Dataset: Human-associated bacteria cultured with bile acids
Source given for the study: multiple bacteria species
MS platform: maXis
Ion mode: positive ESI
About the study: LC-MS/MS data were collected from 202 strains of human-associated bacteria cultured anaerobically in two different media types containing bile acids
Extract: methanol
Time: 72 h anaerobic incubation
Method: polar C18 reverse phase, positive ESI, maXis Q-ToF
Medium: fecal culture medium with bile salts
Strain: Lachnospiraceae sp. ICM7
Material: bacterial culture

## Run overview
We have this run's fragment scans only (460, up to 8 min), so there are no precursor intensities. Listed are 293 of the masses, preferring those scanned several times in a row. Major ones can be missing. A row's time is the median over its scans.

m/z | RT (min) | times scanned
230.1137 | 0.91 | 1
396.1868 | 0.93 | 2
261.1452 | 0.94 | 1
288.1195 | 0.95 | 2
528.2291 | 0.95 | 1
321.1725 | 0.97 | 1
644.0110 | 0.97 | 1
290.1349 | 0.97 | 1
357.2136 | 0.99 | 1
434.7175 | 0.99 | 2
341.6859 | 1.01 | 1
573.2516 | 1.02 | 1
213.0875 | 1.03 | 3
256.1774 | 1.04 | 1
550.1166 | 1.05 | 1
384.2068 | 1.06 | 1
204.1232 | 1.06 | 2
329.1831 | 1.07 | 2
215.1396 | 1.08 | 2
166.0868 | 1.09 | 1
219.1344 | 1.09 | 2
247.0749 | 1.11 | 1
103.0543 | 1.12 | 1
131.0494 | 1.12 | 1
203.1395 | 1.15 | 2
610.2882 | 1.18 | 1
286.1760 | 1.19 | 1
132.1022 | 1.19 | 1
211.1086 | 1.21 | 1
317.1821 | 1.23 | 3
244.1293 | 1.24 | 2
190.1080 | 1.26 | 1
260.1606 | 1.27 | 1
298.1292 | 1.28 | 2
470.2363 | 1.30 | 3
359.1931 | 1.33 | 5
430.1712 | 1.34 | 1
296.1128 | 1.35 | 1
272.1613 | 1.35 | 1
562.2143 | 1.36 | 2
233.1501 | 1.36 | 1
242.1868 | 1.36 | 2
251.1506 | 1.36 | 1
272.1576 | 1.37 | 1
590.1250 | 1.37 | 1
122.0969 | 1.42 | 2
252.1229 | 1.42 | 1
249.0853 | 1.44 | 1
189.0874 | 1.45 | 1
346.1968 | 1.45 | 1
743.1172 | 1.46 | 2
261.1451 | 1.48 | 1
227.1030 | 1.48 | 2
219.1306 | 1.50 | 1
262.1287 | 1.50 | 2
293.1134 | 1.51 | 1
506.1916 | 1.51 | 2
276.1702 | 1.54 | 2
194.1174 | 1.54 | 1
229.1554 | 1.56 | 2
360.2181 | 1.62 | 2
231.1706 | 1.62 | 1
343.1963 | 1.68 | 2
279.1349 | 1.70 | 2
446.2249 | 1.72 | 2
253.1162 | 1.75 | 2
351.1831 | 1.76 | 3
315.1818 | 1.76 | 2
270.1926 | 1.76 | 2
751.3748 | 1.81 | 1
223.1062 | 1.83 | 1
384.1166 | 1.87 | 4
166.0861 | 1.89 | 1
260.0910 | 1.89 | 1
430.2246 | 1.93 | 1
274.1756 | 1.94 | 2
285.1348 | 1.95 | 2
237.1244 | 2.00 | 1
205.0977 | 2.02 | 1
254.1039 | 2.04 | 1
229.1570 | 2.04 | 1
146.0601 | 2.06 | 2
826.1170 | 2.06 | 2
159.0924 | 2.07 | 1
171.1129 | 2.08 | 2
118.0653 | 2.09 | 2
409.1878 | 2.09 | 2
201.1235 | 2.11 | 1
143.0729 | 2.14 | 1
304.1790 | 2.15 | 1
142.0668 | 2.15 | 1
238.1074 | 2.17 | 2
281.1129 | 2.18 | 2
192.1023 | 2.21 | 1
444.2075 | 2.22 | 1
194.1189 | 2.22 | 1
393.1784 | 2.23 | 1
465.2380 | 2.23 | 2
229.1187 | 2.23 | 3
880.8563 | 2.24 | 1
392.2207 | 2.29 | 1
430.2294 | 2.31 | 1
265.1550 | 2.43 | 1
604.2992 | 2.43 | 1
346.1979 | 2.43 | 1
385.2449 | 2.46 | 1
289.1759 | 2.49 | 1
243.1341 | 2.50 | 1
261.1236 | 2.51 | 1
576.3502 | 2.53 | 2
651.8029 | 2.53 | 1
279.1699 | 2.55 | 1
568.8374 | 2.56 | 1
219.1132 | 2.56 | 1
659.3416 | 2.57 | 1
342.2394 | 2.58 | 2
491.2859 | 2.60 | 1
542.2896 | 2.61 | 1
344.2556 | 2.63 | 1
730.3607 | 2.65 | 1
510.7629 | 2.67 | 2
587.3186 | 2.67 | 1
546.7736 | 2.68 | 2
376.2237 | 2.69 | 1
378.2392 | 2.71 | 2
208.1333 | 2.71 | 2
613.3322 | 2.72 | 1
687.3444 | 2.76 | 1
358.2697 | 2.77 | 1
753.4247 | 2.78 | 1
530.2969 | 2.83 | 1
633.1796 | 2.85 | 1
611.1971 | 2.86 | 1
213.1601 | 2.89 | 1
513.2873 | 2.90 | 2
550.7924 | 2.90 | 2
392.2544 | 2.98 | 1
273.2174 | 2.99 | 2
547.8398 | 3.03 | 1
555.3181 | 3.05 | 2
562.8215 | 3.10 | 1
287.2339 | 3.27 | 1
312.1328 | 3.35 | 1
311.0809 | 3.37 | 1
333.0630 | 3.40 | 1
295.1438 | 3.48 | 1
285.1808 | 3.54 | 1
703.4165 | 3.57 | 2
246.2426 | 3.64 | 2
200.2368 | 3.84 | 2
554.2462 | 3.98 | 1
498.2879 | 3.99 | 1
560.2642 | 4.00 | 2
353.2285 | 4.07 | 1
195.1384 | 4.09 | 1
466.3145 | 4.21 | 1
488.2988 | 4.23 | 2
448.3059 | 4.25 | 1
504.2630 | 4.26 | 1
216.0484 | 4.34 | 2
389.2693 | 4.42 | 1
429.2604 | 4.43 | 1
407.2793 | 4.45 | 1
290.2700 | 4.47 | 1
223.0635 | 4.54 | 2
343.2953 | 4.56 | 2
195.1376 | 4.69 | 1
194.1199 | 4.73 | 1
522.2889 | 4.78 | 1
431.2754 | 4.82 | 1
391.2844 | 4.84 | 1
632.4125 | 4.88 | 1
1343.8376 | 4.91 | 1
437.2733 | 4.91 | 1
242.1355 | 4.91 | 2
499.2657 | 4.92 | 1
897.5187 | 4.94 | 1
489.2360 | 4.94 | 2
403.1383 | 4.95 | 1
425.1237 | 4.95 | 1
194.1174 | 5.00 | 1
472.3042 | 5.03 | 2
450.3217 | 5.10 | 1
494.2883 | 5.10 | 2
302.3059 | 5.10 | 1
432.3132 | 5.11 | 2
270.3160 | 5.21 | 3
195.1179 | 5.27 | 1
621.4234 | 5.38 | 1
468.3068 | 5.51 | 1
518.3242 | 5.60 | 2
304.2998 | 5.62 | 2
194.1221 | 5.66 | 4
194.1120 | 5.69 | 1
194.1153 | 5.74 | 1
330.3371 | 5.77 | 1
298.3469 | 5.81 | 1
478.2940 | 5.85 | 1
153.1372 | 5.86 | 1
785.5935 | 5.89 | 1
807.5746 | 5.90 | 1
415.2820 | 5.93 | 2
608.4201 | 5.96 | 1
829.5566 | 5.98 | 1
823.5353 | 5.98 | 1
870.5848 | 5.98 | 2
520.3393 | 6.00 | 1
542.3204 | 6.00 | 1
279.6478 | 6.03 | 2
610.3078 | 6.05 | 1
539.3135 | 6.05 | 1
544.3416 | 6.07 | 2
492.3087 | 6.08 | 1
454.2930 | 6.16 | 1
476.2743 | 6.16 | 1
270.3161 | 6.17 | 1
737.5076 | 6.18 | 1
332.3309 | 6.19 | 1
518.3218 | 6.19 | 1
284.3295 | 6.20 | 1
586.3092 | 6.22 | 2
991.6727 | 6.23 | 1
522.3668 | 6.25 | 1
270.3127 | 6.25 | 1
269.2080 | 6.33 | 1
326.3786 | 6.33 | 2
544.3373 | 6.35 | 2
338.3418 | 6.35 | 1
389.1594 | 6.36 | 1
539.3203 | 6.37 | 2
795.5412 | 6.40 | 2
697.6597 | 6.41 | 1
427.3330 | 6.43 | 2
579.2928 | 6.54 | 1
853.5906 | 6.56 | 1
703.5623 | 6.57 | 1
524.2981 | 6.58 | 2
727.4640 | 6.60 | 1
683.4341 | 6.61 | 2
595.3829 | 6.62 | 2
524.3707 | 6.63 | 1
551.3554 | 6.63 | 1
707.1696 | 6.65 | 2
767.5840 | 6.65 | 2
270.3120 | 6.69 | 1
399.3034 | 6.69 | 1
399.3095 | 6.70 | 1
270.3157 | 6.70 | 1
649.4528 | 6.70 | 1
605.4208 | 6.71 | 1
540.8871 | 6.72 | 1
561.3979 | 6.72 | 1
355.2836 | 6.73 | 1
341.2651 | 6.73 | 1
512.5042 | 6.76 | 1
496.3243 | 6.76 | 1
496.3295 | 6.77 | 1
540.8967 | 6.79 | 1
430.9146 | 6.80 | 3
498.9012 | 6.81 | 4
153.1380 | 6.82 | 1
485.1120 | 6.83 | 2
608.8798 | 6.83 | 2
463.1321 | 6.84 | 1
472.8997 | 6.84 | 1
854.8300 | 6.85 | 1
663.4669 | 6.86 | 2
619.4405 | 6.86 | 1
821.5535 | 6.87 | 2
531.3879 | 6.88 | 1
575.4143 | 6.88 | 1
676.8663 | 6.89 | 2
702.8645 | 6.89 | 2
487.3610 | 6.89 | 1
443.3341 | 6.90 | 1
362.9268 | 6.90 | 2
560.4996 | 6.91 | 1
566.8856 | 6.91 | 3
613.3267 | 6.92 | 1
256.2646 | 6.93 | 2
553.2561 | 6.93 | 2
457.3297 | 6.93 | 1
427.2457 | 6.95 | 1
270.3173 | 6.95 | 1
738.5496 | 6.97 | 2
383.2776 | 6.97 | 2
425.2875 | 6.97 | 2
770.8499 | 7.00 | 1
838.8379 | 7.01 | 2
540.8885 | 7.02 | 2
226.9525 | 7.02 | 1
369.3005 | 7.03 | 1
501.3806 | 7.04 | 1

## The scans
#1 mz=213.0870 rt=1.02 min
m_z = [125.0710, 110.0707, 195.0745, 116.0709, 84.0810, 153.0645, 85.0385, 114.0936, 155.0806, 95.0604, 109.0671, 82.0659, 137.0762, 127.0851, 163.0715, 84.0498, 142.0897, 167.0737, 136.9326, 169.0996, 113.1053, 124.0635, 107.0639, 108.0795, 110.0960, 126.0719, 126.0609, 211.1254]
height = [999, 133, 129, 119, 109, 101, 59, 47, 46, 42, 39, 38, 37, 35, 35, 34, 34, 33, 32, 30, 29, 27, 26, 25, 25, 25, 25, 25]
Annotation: Likely formula C9H12N2O4 ([M+H]+, ion C9H13N2O4+).
Peaks:
125.0710 = C6H9N2O+
116.0709 = C5H10NO2+
95.0604 = C5H7N2+
84.0810 = C5H10N+

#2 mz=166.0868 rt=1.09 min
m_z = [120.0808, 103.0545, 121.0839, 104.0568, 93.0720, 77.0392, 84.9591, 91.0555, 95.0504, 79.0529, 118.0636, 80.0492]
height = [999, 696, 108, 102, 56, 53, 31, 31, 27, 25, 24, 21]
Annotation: [M+H]+, C9H11NO2, NC(Cc1ccccc1)C(=O)O, Phenylalanine [level 2].
Peaks:
120.0808 = C8H10N+ phenylalanine immonium
103.0545 = C8H7+

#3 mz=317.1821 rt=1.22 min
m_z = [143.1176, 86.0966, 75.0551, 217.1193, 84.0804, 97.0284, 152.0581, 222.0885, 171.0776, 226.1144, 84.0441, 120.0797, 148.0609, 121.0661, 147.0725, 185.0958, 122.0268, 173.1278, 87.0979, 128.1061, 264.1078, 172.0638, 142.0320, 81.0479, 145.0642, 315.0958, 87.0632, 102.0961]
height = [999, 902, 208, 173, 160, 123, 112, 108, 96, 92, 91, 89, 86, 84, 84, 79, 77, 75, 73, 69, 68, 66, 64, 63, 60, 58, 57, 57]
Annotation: Likely formula C13H24N4O5 ([M+H]+, ion C13H25N4O5+). A better scan would help confirm this.
Ranked candidates for C13H24N4O5 [M+H]+:
Gly-Leu-Gln, CC(C)CC(NC(=O)CN)C(=O)NC(CCC(N)=O)C(=O)O (15%)
Gly-Ile-Gln, CCC(C)C(NC(=O)CN)C(=O)NC(CCC(N)=O)C(=O)O (11%)
none of these (74%)
Peaks:
222.0885 = C10H12N3O3+
217.1193 = C9H17N2O4+
173.1278 = C8H17N2O2+
171.0776 = C7H11N2O3+
152.0581 = C7H8N2O2+•
148.0609 = C5H10NO4+
145.0642 = C10H9O+
143.1176 = C7H15N2O+
97.0284 = C5H5O2+
86.0966 = C5H12N+
84.0804 = C5H10N+
84.0441 = C4H6NO+
75.0551 = C2H7N2O+

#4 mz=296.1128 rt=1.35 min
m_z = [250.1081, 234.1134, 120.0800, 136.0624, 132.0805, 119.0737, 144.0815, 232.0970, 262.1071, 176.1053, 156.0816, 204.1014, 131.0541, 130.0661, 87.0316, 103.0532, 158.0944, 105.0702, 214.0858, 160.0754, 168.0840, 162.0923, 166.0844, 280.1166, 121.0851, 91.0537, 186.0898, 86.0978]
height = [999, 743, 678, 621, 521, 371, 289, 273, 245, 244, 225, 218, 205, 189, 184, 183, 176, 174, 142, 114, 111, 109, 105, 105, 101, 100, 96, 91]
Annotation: Tentatively 2-[[(1R)-1-carboxy-2-phenylethyl]amino]pentanedioic acid, O=C(O)CCC(NC(Cc1ccccc1)C(=O)O)C(=O)O or a related isomer (C14H17NO6, [M+H]+).
Ranked candidates for C14H17NO6 [M+H]+:
2-[[(1R)-1-carboxy-2-phenylethyl]amino]pentanedioic acid, O=C(O)CCC(NC(Cc1ccccc1)C(=O)O)C(=O)O (20%)
none of these (80%)
Peaks:
250.1081 = C13H16NO4+
234.1134 = C13H16NO3+
232.0970 = C13H14NO3+
214.0858 = C13H12NO2+
204.1014 = C12H14NO2+
162.0923 = C10H12NO+
160.0754 = C10H10NO+
156.0816 = C11H10N+
144.0815 = C10H10N+
132.0805 = C9H10N+
130.0661 = C9H8N+
120.0800 = C8H10N+
119.0737 = C8H9N+•
105.0702 = C8H9+
91.0537 = C7H7+

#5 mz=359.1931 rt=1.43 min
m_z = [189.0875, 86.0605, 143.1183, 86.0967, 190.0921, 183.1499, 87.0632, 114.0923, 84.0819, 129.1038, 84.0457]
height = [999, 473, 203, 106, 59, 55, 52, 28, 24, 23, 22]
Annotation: Likely formula C15H26N4O6 ([M+H]+, ion C15H27N4O6+). Class: Carboxylic acids and derivatives.
Ranked candidates for C15H26N4O6 [M+H]+:
CC(C)CC(NC(=O)CN)C(=O)N1CC(O)CC1C(=O)NCC(=O)O (in silico) (10%)
CCC(C)C(NC(=O)CN)C(=O)N1CC(O)CC1C(=O)NCC(=O)O (in silico) (4%)
none of these (86%)
Peaks:
189.0875 = C7H13N2O4+
183.1499 = C10H19N2O+
143.1183 = C7H15N2O+
86.0967 = C5H12N+
86.0605 = C4H8NO+

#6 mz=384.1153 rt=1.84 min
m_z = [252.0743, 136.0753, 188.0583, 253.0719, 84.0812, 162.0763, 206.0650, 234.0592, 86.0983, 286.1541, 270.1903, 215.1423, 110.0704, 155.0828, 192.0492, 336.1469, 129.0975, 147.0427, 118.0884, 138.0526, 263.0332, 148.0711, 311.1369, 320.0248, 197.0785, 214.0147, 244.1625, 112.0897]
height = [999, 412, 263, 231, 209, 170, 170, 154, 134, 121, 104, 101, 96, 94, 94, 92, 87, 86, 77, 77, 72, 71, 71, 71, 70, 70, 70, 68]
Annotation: [M+H]+ of C14H17N5O8; best candidate, uncertain: S-N6-succinyladenosine, O=C(O)CC(Nc1ncnc2c1ncn2C1OC(CO)C(O)C1O)C(=O)O. Class: Purine nucleosides.
Ranked candidates for C14H17N5O8 [M+H]+:
S-N6-succinyladenosine, O=C(O)CC(Nc1ncnc2c1ncn2C1OC(CO)C(O)C1O)C(=O)O (51%)
none of these (49%)
Peaks:
234.0592 = C6H10N4O6+•
188.0583 = C10H8N2O2+•
162.0763 = C6H12NO4+
148.0711 = C4H10N3O3+
136.0753 = C8H10NO+
84.0812 = C5H10N+

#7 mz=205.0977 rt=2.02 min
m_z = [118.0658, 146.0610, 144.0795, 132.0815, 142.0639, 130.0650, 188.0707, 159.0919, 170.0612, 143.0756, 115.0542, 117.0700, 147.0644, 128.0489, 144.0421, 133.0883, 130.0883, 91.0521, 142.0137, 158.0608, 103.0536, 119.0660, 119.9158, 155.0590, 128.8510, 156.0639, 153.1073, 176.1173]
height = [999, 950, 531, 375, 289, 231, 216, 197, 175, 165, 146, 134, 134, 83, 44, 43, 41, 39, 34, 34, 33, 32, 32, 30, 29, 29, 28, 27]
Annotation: Tryptophan, C11H12N2O2, [M+H]+, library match (level 2). SMILES NC(Cc1c[nH]c2ccccc12)C(=O)O.
Peaks:
188.0707 = C11H10NO2+
170.0612 = C11H8NO+
159.0919 = C10H11N2+ tryptophan immonium
146.0610 = C9H8NO+
132.0815 = C9H10N+ (*Cc1c[nH]c2ccccc12)
130.0650 = C9H8N+ indolylmethyl (quinolinium)
118.0658 = C8H8N+ (*c1c[nH]c2ccccc12)
117.0700 = C9H9+
115.0542 = C9H7+

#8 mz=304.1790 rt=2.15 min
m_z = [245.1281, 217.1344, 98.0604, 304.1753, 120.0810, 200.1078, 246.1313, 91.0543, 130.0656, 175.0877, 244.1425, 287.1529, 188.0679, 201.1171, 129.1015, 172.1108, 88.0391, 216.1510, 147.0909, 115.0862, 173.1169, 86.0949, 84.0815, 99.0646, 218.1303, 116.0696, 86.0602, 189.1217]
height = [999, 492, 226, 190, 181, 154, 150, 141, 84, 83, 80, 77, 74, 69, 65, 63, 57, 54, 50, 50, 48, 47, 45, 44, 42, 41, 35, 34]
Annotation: Likely N=C(N)NCCCC1NC(=O)C(Cc2ccccc2)NC1=O or a close isomer (C15H21N5O2, [M+H]+).
Peaks:
304.1753 = precursor
245.1281 = C14H17N2O2+
217.1344 = C13H17N2O+
200.1078 = C13H14NO+
175.0877 = C10H11N2O+
147.0909 = C9H11N2+
130.0656 = C9H8N+
129.1015 = C6H13N2O+
120.0810 = C8H10N+
115.0862 = C5H11N2O+
98.0604 = C5H8NO+
91.0543 = C7H7+
88.0391 = C3H6NO2+
84.0815 = C5H10N+

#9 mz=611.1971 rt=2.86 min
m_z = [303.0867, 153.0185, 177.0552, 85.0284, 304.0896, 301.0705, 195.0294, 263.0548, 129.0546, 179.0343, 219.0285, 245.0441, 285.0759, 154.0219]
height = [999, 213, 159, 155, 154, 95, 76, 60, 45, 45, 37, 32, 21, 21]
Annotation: Tentatively Hesperidin, COc1ccc(C2CC(=O)c3c(O)cc(OC4OC(COC5OC(C)C(O)C(O)C5O)C(O)C(O)C4O)cc3O2)cc1O or a related isomer (C28H34O15, [M+H]+).
Peaks:
303.0867 = C16H15O6+
301.0705 = C16H13O6+
263.0548 = C13H11O6+
195.0294 = C9H7O5+
179.0343 = C9H7O4+
177.0552 = C10H9O3+
153.0185 = C7H5O4+
129.0546 = C6H9O3+
85.0284 = C4H5O2+

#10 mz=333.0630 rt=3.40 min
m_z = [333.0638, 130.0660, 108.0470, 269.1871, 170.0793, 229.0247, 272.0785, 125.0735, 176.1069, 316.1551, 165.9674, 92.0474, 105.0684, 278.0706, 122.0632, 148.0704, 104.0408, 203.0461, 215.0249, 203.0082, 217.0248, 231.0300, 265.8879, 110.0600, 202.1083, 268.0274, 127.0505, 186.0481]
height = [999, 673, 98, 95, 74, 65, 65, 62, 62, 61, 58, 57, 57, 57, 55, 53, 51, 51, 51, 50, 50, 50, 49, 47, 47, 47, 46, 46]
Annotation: [M+Na]+ of C12H14N4O4S; best candidate, uncertain: Sulfadimethoxine, COc1cc(NS(=O)(=O)c2ccc(N)cc2)nc(OC)n1. This ion alone may not settle the call.
Peaks:
333.0638 = precursor
215.0249 = C9H8N2NaOS+
186.0481 = C4H9N3NaO4+
176.1069 = C11H14NO+
165.9674 = C3HN3NaO2S+
130.0660 = C9H8N+
127.0505 = C5H7N2O2+
110.0600 = C6H8NO+
92.0474 = C4H7NNa+

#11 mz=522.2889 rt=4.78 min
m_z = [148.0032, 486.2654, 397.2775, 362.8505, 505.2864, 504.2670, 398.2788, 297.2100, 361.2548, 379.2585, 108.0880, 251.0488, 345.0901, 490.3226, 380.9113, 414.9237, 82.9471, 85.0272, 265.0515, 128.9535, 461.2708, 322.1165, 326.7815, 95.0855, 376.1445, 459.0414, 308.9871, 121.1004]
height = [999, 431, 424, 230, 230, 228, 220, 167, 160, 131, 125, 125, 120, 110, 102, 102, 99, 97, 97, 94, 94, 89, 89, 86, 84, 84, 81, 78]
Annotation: Tentatively Taurodeoxycholic acid, CC(CCC(=O)NCCS(=O)(=O)O)C1CCC2C3CCC4CC(O)CCC4(C)C3CC(O)C12C or a related isomer (C26H45NO6S, [M+Na]+). A better scan would help confirm this.
Ranked candidates for C26H45NO6S [M+Na]+:
Taurodeoxycholic acid, CC(CCC(=O)NCCS(=O)(=O)O)C1CCC2C3CCC4CC(O)CCC4(C)C3CC(O)C12C (24%)
Taurochenodeoxycholic acid, CC(CCC(=O)NCCS(=O)(=O)O)C1CCC2C3C(O)CC4CC(O)CCC4(C)C3CCC12C (5%)
none of these (71%)
Peaks:
461.2708 = C25H42NaO4S+
398.2788 = C24H39NaO3+•
397.2775 = C23H41O3S+
265.0515 = C11H14NaO4S+
121.1004 = C9H13+
95.0855 = C7H11+

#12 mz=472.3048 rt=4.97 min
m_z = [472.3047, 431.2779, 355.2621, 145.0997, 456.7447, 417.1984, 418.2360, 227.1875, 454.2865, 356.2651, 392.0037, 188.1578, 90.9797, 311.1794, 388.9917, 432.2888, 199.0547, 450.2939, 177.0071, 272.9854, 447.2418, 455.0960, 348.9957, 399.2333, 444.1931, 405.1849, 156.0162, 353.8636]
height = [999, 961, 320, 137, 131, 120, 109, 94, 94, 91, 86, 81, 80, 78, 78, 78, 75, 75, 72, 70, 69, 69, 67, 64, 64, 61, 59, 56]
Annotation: Likely glycodeoxycholic acid, CC(CCC(=O)NCC(=O)O)C1CCC2C3CCC4CC(O)CCC4(C)C3CC(O)C12C or a close isomer (C26H43NO5, [M+Na]+). A better scan would help confirm this.
Ranked candidates for C26H43NO5 [M+Na]+:
glycodeoxycholic acid, CC(CCC(=O)NCC(=O)O)C1CCC2C3CCC4CC(O)CCC4(C)C3CC(O)C12C (28%)
Glycohyodeoxycholic acid, CC(CCC(=O)NCC(=O)O)C1CCC2C3CC(O)C4CC(O)CCC4(C)C3CCC12C (4%)
CC(CCC(=O)O)C1CCC2C3CCC4CC(OC(=O)CN)CCC4(C)C3CC(O)C12C (4%)
none of these (64%)
Peaks:
472.3047 = precursor
90.9797 = C3NaO2+

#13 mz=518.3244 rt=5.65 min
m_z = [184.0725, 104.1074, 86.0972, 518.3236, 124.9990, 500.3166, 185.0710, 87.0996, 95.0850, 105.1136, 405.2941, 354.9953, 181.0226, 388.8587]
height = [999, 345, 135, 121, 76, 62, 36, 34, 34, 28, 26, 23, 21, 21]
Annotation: lysophosphatidylcholine; LPC 18:3; C26H48NO7P; [M+H]+.
Peaks:
518.3236 = precursor
500.3166 = C26H47NO6P+
124.9990 = C2H6O4P+
104.1074 = C5H14NO+
86.0972 = C5H12N+

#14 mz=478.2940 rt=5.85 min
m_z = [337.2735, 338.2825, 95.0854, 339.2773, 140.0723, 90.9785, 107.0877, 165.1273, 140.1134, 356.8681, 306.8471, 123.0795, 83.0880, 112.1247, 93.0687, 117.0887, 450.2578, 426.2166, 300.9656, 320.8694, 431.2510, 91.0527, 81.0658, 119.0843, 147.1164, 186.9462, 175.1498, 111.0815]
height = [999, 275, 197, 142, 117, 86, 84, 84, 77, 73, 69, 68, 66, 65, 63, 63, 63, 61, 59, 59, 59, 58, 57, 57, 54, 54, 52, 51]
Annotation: Fragments are those of a lysophosphatidylethanolamine. Mass fits LPE 18:2, C23H44NO7P, as [M+H]+.
Peaks:
338.2825 = C17H41NO3P+
337.2735 = C21H37O3+
165.1273 = C11H17O+
147.1164 = C11H15+
111.0815 = C7H11O+
95.0854 = C7H11+

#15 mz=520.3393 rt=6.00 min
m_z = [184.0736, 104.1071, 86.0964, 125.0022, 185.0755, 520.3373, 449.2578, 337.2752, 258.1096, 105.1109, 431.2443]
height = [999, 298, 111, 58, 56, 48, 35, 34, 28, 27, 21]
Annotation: [M+H]+ of LPC 18:2, C26H50NO7P (rule-based lipid annotation).
Peaks:
520.3373 = precursor
184.0736 = C5H15NO4P+
104.1071 = C5H14NO+
86.0964 = C5H12N+

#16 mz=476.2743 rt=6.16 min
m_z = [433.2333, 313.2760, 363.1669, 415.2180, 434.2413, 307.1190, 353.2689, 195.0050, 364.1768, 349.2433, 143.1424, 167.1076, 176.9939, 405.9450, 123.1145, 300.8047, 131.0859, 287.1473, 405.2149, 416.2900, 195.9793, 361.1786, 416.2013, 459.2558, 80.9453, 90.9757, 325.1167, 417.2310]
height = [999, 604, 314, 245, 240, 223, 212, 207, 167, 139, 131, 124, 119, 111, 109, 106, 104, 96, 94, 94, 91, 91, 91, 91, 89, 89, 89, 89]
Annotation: Likely the lipid LPE 16:0 (C21H44NO7P, [M+Na]+).
Peaks:
433.2333 = C19H39NaO7P+
167.1076 = C10H15O2+
143.1424 = C9H19O+
131.0859 = C10H11+

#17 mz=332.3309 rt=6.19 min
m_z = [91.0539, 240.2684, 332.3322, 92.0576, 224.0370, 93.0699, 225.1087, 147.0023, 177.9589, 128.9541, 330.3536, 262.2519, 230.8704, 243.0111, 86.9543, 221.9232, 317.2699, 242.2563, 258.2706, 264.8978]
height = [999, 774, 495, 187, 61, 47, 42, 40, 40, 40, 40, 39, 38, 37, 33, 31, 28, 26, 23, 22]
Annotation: Tentatively Benzyl-dimethyl-tetradecylammonium, CCCCCCCCCCCCCC[N+](C)(C)Cc1ccccc1 or a related isomer (C23H42N, [M]+). A better scan would help confirm this.
Peaks:
332.3322 = precursor
240.2684 = C16H34N+
93.0699 = C7H9+
91.0539 = C7H7+

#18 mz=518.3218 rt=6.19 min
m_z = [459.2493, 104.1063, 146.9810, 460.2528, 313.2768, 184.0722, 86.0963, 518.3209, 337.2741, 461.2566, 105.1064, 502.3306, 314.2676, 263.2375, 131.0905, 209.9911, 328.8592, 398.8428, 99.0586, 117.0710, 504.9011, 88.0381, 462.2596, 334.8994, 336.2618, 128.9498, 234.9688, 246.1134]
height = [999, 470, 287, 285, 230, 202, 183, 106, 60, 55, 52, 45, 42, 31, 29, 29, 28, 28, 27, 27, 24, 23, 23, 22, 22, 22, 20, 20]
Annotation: Likely the lipid LPC 16:0 (C24H50NO7P, [M+Na]+). A better scan would help confirm this.
Peaks:
518.3209 = precursor
459.2493 = C21H41NaO7P+
337.2741 = C21H37O3+
313.2768 = C22H35N+•
146.9810 = C2H5NaO4P+
104.1063 = C5H14NO+
86.0963 = C5H12N+

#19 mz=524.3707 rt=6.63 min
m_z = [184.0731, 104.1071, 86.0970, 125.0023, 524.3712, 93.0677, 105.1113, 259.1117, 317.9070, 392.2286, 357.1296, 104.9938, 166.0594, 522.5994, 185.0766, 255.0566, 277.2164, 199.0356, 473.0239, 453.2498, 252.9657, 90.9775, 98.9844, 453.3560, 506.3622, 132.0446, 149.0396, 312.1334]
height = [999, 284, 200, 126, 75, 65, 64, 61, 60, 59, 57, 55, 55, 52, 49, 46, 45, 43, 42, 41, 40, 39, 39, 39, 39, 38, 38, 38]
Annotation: [M+H]+ of LPC 18:0, C26H54NO7P (rule-based lipid annotation).
Peaks:
524.3712 = precursor
277.2164 = C18H29O2+
184.0731 = C5H15NO4P+
104.1071 = C5H14NO+
86.0970 = C5H12N+

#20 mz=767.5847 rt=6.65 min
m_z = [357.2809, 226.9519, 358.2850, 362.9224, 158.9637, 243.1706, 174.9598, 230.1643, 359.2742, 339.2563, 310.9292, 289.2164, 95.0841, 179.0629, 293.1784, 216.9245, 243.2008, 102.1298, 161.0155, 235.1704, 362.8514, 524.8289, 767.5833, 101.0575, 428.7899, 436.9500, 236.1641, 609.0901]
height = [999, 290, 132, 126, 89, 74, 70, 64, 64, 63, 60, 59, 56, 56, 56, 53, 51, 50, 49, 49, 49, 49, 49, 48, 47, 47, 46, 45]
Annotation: Tentatively CC(CCC(=O)OC(=O)CCC(C)C1CCC2C3C(O)CC4CC(O)CCC4(C)C3CCC12C)C1CCC2C3C(O)CC4CC(O)CCC4(C)C3CCC12C or a related isomer (C48H78O7, [M+H]+). A better scan would help confirm this.
Peaks:
767.5833 = precursor
359.2742 = C27H35+
357.2809 = C24H37O2+
289.2164 = C19H29O2+
235.1704 = C15H23O2+

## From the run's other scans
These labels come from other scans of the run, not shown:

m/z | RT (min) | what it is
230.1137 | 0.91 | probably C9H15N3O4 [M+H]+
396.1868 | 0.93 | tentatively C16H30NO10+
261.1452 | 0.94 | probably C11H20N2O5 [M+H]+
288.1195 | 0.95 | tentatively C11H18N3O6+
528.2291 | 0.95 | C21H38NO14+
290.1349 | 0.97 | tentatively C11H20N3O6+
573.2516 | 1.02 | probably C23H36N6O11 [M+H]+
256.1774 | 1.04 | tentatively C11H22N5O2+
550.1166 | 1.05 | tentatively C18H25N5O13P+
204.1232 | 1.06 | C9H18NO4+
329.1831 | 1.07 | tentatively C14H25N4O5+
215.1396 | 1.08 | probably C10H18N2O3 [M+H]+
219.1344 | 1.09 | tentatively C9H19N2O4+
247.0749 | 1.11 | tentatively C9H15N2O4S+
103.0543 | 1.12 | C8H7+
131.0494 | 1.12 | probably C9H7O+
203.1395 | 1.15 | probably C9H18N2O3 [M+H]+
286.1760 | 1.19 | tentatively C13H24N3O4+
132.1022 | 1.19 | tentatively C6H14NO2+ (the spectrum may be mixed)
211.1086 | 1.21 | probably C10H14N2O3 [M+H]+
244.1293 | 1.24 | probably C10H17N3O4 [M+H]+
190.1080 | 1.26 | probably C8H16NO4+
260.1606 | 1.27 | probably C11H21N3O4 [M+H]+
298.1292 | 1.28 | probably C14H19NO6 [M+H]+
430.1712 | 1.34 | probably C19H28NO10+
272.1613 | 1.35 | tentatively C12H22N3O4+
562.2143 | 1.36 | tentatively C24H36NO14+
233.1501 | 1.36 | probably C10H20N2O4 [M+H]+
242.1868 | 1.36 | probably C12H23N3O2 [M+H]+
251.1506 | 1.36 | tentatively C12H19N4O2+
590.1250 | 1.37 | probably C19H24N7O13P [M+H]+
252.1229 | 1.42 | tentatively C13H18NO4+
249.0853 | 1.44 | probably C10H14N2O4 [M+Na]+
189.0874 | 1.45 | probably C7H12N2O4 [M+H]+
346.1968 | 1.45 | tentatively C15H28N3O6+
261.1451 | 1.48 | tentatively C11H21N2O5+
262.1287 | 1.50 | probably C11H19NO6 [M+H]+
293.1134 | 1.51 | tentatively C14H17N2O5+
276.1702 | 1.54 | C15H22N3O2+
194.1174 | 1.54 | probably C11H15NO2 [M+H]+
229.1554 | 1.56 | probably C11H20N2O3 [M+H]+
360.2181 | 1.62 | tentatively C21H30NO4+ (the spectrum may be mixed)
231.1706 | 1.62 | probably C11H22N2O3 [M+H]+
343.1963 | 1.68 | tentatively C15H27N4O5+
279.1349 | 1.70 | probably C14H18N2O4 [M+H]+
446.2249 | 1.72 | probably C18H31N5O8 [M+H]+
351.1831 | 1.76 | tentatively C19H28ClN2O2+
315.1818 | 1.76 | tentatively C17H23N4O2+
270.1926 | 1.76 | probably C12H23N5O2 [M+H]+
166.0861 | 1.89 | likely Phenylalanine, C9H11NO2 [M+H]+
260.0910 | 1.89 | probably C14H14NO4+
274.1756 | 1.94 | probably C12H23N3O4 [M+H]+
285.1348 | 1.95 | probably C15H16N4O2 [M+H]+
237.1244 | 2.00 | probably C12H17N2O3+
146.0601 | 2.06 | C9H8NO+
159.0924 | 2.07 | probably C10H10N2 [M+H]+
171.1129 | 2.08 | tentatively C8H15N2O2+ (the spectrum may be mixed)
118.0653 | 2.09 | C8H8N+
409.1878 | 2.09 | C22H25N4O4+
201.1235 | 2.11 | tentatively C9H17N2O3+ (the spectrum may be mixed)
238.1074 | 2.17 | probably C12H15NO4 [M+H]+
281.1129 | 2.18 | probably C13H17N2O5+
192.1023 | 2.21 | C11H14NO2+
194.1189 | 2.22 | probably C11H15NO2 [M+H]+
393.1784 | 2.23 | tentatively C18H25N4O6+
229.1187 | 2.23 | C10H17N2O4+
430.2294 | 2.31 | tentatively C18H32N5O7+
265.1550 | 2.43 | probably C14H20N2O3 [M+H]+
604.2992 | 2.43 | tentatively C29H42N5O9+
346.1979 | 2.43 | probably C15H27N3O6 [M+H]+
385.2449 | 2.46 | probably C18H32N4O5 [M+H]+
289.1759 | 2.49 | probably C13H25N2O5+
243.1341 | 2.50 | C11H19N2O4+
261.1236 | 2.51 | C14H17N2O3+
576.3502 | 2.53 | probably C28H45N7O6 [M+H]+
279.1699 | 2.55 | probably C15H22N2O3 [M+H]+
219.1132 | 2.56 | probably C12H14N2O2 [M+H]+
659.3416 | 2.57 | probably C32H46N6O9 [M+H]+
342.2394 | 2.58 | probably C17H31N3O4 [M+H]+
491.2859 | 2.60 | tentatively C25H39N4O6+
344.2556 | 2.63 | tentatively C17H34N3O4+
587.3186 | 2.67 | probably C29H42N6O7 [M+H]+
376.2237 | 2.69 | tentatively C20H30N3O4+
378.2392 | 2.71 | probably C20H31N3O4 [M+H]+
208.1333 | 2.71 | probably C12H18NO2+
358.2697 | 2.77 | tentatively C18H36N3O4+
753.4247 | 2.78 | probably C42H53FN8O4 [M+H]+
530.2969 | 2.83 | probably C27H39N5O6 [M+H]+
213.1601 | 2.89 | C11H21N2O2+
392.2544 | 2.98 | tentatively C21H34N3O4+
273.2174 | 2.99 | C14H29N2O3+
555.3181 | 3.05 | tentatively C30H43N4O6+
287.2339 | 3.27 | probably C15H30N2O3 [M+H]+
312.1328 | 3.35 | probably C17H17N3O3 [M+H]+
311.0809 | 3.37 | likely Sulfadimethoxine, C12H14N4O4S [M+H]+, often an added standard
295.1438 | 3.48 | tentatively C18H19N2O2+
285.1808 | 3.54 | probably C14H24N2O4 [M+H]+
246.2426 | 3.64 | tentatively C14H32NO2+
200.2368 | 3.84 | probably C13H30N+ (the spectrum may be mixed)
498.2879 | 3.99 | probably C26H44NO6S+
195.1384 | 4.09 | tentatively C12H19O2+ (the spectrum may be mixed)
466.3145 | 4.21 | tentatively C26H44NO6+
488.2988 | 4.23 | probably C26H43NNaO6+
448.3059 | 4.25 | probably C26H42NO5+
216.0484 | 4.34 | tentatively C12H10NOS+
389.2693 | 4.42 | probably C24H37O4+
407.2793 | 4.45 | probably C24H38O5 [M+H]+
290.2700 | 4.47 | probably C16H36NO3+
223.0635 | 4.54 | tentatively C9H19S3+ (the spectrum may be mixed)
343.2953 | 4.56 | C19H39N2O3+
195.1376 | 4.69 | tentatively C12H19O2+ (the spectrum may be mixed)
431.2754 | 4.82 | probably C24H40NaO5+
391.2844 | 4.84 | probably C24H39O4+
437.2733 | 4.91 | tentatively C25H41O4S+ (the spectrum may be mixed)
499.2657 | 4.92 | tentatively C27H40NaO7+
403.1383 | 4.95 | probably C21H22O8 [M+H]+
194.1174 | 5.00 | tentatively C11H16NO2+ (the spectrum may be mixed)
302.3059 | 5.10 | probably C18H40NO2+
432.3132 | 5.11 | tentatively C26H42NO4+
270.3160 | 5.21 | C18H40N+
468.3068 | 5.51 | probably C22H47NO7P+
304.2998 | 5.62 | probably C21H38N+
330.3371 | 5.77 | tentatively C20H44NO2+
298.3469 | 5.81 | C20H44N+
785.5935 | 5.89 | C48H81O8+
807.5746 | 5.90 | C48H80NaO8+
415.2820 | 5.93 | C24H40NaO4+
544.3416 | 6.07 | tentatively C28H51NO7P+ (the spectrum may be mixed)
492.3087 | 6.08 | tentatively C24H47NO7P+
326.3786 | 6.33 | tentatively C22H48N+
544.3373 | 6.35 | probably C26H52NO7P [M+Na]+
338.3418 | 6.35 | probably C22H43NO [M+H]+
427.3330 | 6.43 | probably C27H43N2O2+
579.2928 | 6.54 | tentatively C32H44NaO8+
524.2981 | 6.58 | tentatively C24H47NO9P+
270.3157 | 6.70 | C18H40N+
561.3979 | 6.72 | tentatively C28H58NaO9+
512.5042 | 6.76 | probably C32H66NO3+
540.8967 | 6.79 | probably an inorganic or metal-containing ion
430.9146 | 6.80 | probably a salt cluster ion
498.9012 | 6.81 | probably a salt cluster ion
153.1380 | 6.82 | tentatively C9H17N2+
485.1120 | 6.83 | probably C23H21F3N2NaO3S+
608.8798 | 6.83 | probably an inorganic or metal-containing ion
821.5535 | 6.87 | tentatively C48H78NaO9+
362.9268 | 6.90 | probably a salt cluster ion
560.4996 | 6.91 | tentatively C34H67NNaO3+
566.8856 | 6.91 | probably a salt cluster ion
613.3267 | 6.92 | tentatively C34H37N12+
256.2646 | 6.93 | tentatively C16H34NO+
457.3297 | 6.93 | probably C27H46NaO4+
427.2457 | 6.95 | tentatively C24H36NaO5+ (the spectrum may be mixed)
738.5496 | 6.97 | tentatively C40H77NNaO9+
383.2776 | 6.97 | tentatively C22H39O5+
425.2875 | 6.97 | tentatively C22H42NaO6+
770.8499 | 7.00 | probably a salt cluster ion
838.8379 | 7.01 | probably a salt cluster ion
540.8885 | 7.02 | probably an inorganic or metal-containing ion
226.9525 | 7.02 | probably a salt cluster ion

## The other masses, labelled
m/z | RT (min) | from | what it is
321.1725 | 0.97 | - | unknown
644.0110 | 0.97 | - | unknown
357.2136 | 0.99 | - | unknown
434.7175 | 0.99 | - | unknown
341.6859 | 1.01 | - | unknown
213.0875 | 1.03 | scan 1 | probably C9H12N2O4 [M+H]+
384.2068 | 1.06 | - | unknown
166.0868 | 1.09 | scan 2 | putatively Phenylalanine, C9H11NO2 [M+H]+
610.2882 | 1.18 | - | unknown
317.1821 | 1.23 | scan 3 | probably C13H24N4O5 [M+H]+
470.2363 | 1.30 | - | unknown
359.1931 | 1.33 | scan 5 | probably C15H26N4O6 [M+H]+
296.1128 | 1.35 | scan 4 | tentatively 2-[[(1R)-1-carboxy-2-phenylethyl]amino]pentanedioic acid or an isomer, C14H17NO6 [M+H]+
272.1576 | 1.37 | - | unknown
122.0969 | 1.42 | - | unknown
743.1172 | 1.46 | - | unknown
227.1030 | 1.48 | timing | probably [M+H]+ of the molecule that gives 249.0853 (C10H14N2O4)
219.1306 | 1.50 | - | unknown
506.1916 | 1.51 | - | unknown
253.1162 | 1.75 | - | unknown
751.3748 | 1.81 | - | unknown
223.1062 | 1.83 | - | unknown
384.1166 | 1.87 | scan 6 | tentatively S-N6-succinyladenosine, C14H17N5O8 [M+H]+
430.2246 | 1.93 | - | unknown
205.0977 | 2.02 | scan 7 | putatively Tryptophan, C11H12N2O2 [M+H]+
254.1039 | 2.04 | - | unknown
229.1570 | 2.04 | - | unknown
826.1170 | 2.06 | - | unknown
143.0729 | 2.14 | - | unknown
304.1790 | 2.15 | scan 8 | likely N=C(N)NCCCC1NC(=O)C(Cc2ccccc2)NC1=O or an isomer, C15H21N5O2 [M+H]+
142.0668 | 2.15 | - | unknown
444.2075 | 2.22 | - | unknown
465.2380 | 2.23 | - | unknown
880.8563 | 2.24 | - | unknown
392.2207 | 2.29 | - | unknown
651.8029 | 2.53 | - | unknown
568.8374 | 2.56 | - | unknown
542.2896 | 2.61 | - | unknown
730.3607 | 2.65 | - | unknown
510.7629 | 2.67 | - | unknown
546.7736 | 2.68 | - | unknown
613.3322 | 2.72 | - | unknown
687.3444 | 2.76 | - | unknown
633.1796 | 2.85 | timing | probably [M+Na]+ of the molecule that gives 611.1971 (tentatively Hesperidin or an isomer)
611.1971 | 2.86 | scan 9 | tentatively Hesperidin or an isomer, C28H34O15 [M+H]+
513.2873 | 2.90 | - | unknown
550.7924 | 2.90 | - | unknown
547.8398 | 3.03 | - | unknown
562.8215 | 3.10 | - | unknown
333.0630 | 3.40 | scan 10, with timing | probably [M+Na]+ of the molecule that gives 311.0809 (likely Sulfadimethoxine), often an added standard
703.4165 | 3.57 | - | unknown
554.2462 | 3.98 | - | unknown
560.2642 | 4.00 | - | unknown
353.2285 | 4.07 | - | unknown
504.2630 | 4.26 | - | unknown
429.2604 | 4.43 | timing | probably [M+Na]+ of the molecule that gives 407.2793 (C24H38O5)
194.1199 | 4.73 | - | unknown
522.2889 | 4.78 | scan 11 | tentatively Taurodeoxycholic acid or an isomer, C26H45NO6S [M+Na]+
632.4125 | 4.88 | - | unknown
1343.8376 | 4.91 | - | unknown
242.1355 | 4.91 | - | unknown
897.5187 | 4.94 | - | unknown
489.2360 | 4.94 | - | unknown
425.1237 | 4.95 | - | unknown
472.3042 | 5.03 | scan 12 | likely glycodeoxycholic acid or an isomer, C26H43NO5 [M+Na]+
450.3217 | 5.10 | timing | probably [M+H]+ of the molecule that gives 472.3042 (likely glycodeoxycholic acid or an isomer)
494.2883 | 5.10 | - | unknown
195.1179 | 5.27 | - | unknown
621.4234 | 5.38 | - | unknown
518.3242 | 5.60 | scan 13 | LPC 18:3, C26H48NO7P [M+H]+
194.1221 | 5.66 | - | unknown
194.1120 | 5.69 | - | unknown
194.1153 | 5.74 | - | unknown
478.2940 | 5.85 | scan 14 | LPE 18:2, C23H44NO7P [M+H]+
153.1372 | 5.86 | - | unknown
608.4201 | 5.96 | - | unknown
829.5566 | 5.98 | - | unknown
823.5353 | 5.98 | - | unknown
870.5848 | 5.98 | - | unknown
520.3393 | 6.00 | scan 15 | LPC 18:2, C26H50NO7P [M+H]+
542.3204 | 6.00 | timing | probably [M+Na]+ of the molecule that gives 520.3393 (LPC 18:2)
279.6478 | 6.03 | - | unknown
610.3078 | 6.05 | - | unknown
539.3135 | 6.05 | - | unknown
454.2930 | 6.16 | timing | probably [M+H]+ of the molecule that gives 476.2743 (likely LPE 16:0)
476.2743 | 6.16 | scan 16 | likely LPE 16:0, C21H44NO7P [M+Na]+
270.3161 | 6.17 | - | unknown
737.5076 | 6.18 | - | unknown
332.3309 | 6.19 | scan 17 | tentatively Benzyl-dimethyl-tetradecylammonium or an isomer, C23H42N [M]+, usually a lab contaminant
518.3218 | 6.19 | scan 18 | likely LPC 16:0, C24H50NO7P [M+Na]+
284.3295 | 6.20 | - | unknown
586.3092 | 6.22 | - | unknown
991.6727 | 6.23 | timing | probably [2M+H]+ of the molecule that gives 518.3218 (likely LPC 16:0)
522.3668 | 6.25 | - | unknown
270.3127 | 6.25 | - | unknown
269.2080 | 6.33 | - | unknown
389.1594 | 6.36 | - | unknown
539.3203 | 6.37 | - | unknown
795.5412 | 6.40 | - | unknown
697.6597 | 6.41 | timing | probably [2M+Na]+ of the molecule that gives 338.3418 (C22H43NO)
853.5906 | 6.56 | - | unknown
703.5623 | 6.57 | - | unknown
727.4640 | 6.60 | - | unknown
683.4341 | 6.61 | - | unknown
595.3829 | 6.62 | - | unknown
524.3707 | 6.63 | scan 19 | LPC 18:0, C26H54NO7P [M+H]+
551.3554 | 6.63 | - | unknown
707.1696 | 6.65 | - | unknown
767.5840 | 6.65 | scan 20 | tentatively CC(CCC(=O)OC(=O)CCC(C)C1CCC2C3C(O)CC4CC(O)CCC4(C)C3CCC12C)C1CCC2C3C(O)CC4CC(O)CCC4(C)C3CCC12C or an isomer, C48H78O7 [M+H]+
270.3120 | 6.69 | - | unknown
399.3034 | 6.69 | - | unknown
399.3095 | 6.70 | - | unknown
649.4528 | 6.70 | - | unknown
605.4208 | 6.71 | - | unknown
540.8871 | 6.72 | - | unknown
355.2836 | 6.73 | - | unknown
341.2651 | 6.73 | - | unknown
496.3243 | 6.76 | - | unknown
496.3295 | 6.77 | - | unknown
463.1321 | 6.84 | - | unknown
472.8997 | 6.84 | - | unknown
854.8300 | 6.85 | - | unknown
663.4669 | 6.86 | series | likely an ethoxylated polymer, in a series 44.026 Da apart in neutral mass
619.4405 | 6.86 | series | likely an ethoxylated polymer, in a series 44.026 Da apart in neutral mass
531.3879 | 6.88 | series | likely an ethoxylated polymer, in a series 44.026 Da apart in neutral mass
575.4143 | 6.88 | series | likely an ethoxylated polymer, in a series 44.026 Da apart in neutral mass
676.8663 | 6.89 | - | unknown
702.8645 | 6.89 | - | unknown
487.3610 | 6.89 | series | likely an ethoxylated polymer, in a series 44.026 Da apart in neutral mass
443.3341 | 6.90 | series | likely an ethoxylated polymer, in a series 44.026 Da apart in neutral mass
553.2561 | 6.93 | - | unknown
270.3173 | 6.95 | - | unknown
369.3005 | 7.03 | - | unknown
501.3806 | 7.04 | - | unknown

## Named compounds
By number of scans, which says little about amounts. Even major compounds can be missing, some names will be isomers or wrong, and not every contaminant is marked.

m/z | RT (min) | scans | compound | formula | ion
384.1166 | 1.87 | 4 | tentatively S-N6-succinyladenosine | C14H17N5O8 | [M+H]+
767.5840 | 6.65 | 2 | tentatively CC(CCC(=O)OC(=O)CCC(C)C1CCC2C3C(O)CC4CC(O)CCC4(C)C3CCC12C)C1CCC2C3C(O)CC4CC(O)CCC4(C)C3CCC12C or an isomer | C48H78O7 | [M+H]+
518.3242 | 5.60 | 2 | LPC 18:3 | C26H48NO7P | [M+H]+
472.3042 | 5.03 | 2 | likely glycodeoxycholic acid or an isomer | C26H43NO5 | [M+Na]+
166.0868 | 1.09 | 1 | putatively Phenylalanine | C9H11NO2 | [M+H]+
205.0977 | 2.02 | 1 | putatively Tryptophan | C11H12N2O2 | [M+H]+
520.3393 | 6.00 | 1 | LPC 18:2 | C26H50NO7P | [M+H]+
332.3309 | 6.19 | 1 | tentatively Benzyl-dimethyl-tetradecylammonium or an isomer, usually a lab contaminant | C23H42N | [M]+
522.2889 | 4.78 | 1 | tentatively Taurodeoxycholic acid or an isomer | C26H45NO6S | [M+Na]+
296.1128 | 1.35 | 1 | tentatively 2-[[(1R)-1-carboxy-2-phenylethyl]amino]pentanedioic acid or an isomer | C14H17NO6 | [M+H]+
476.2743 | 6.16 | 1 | likely LPE 16:0 | C21H44NO7P | [M+Na]+
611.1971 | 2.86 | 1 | tentatively Hesperidin or an isomer | C28H34O15 | [M+H]+
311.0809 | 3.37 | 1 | likely Sulfadimethoxine, often an added standard | C12H14N4O4S | [M+H]+
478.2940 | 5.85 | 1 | LPE 18:2 | C23H44NO7P | [M+H]+
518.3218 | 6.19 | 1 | likely LPC 16:0 | C24H50NO7P | [M+Na]+
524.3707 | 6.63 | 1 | LPC 18:0 | C26H54NO7P | [M+H]+
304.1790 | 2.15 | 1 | likely N=C(N)NCCCC1NC(=O)C(Cc2ccccc2)NC1=O or an isomer | C15H21N5O2 | [M+H]+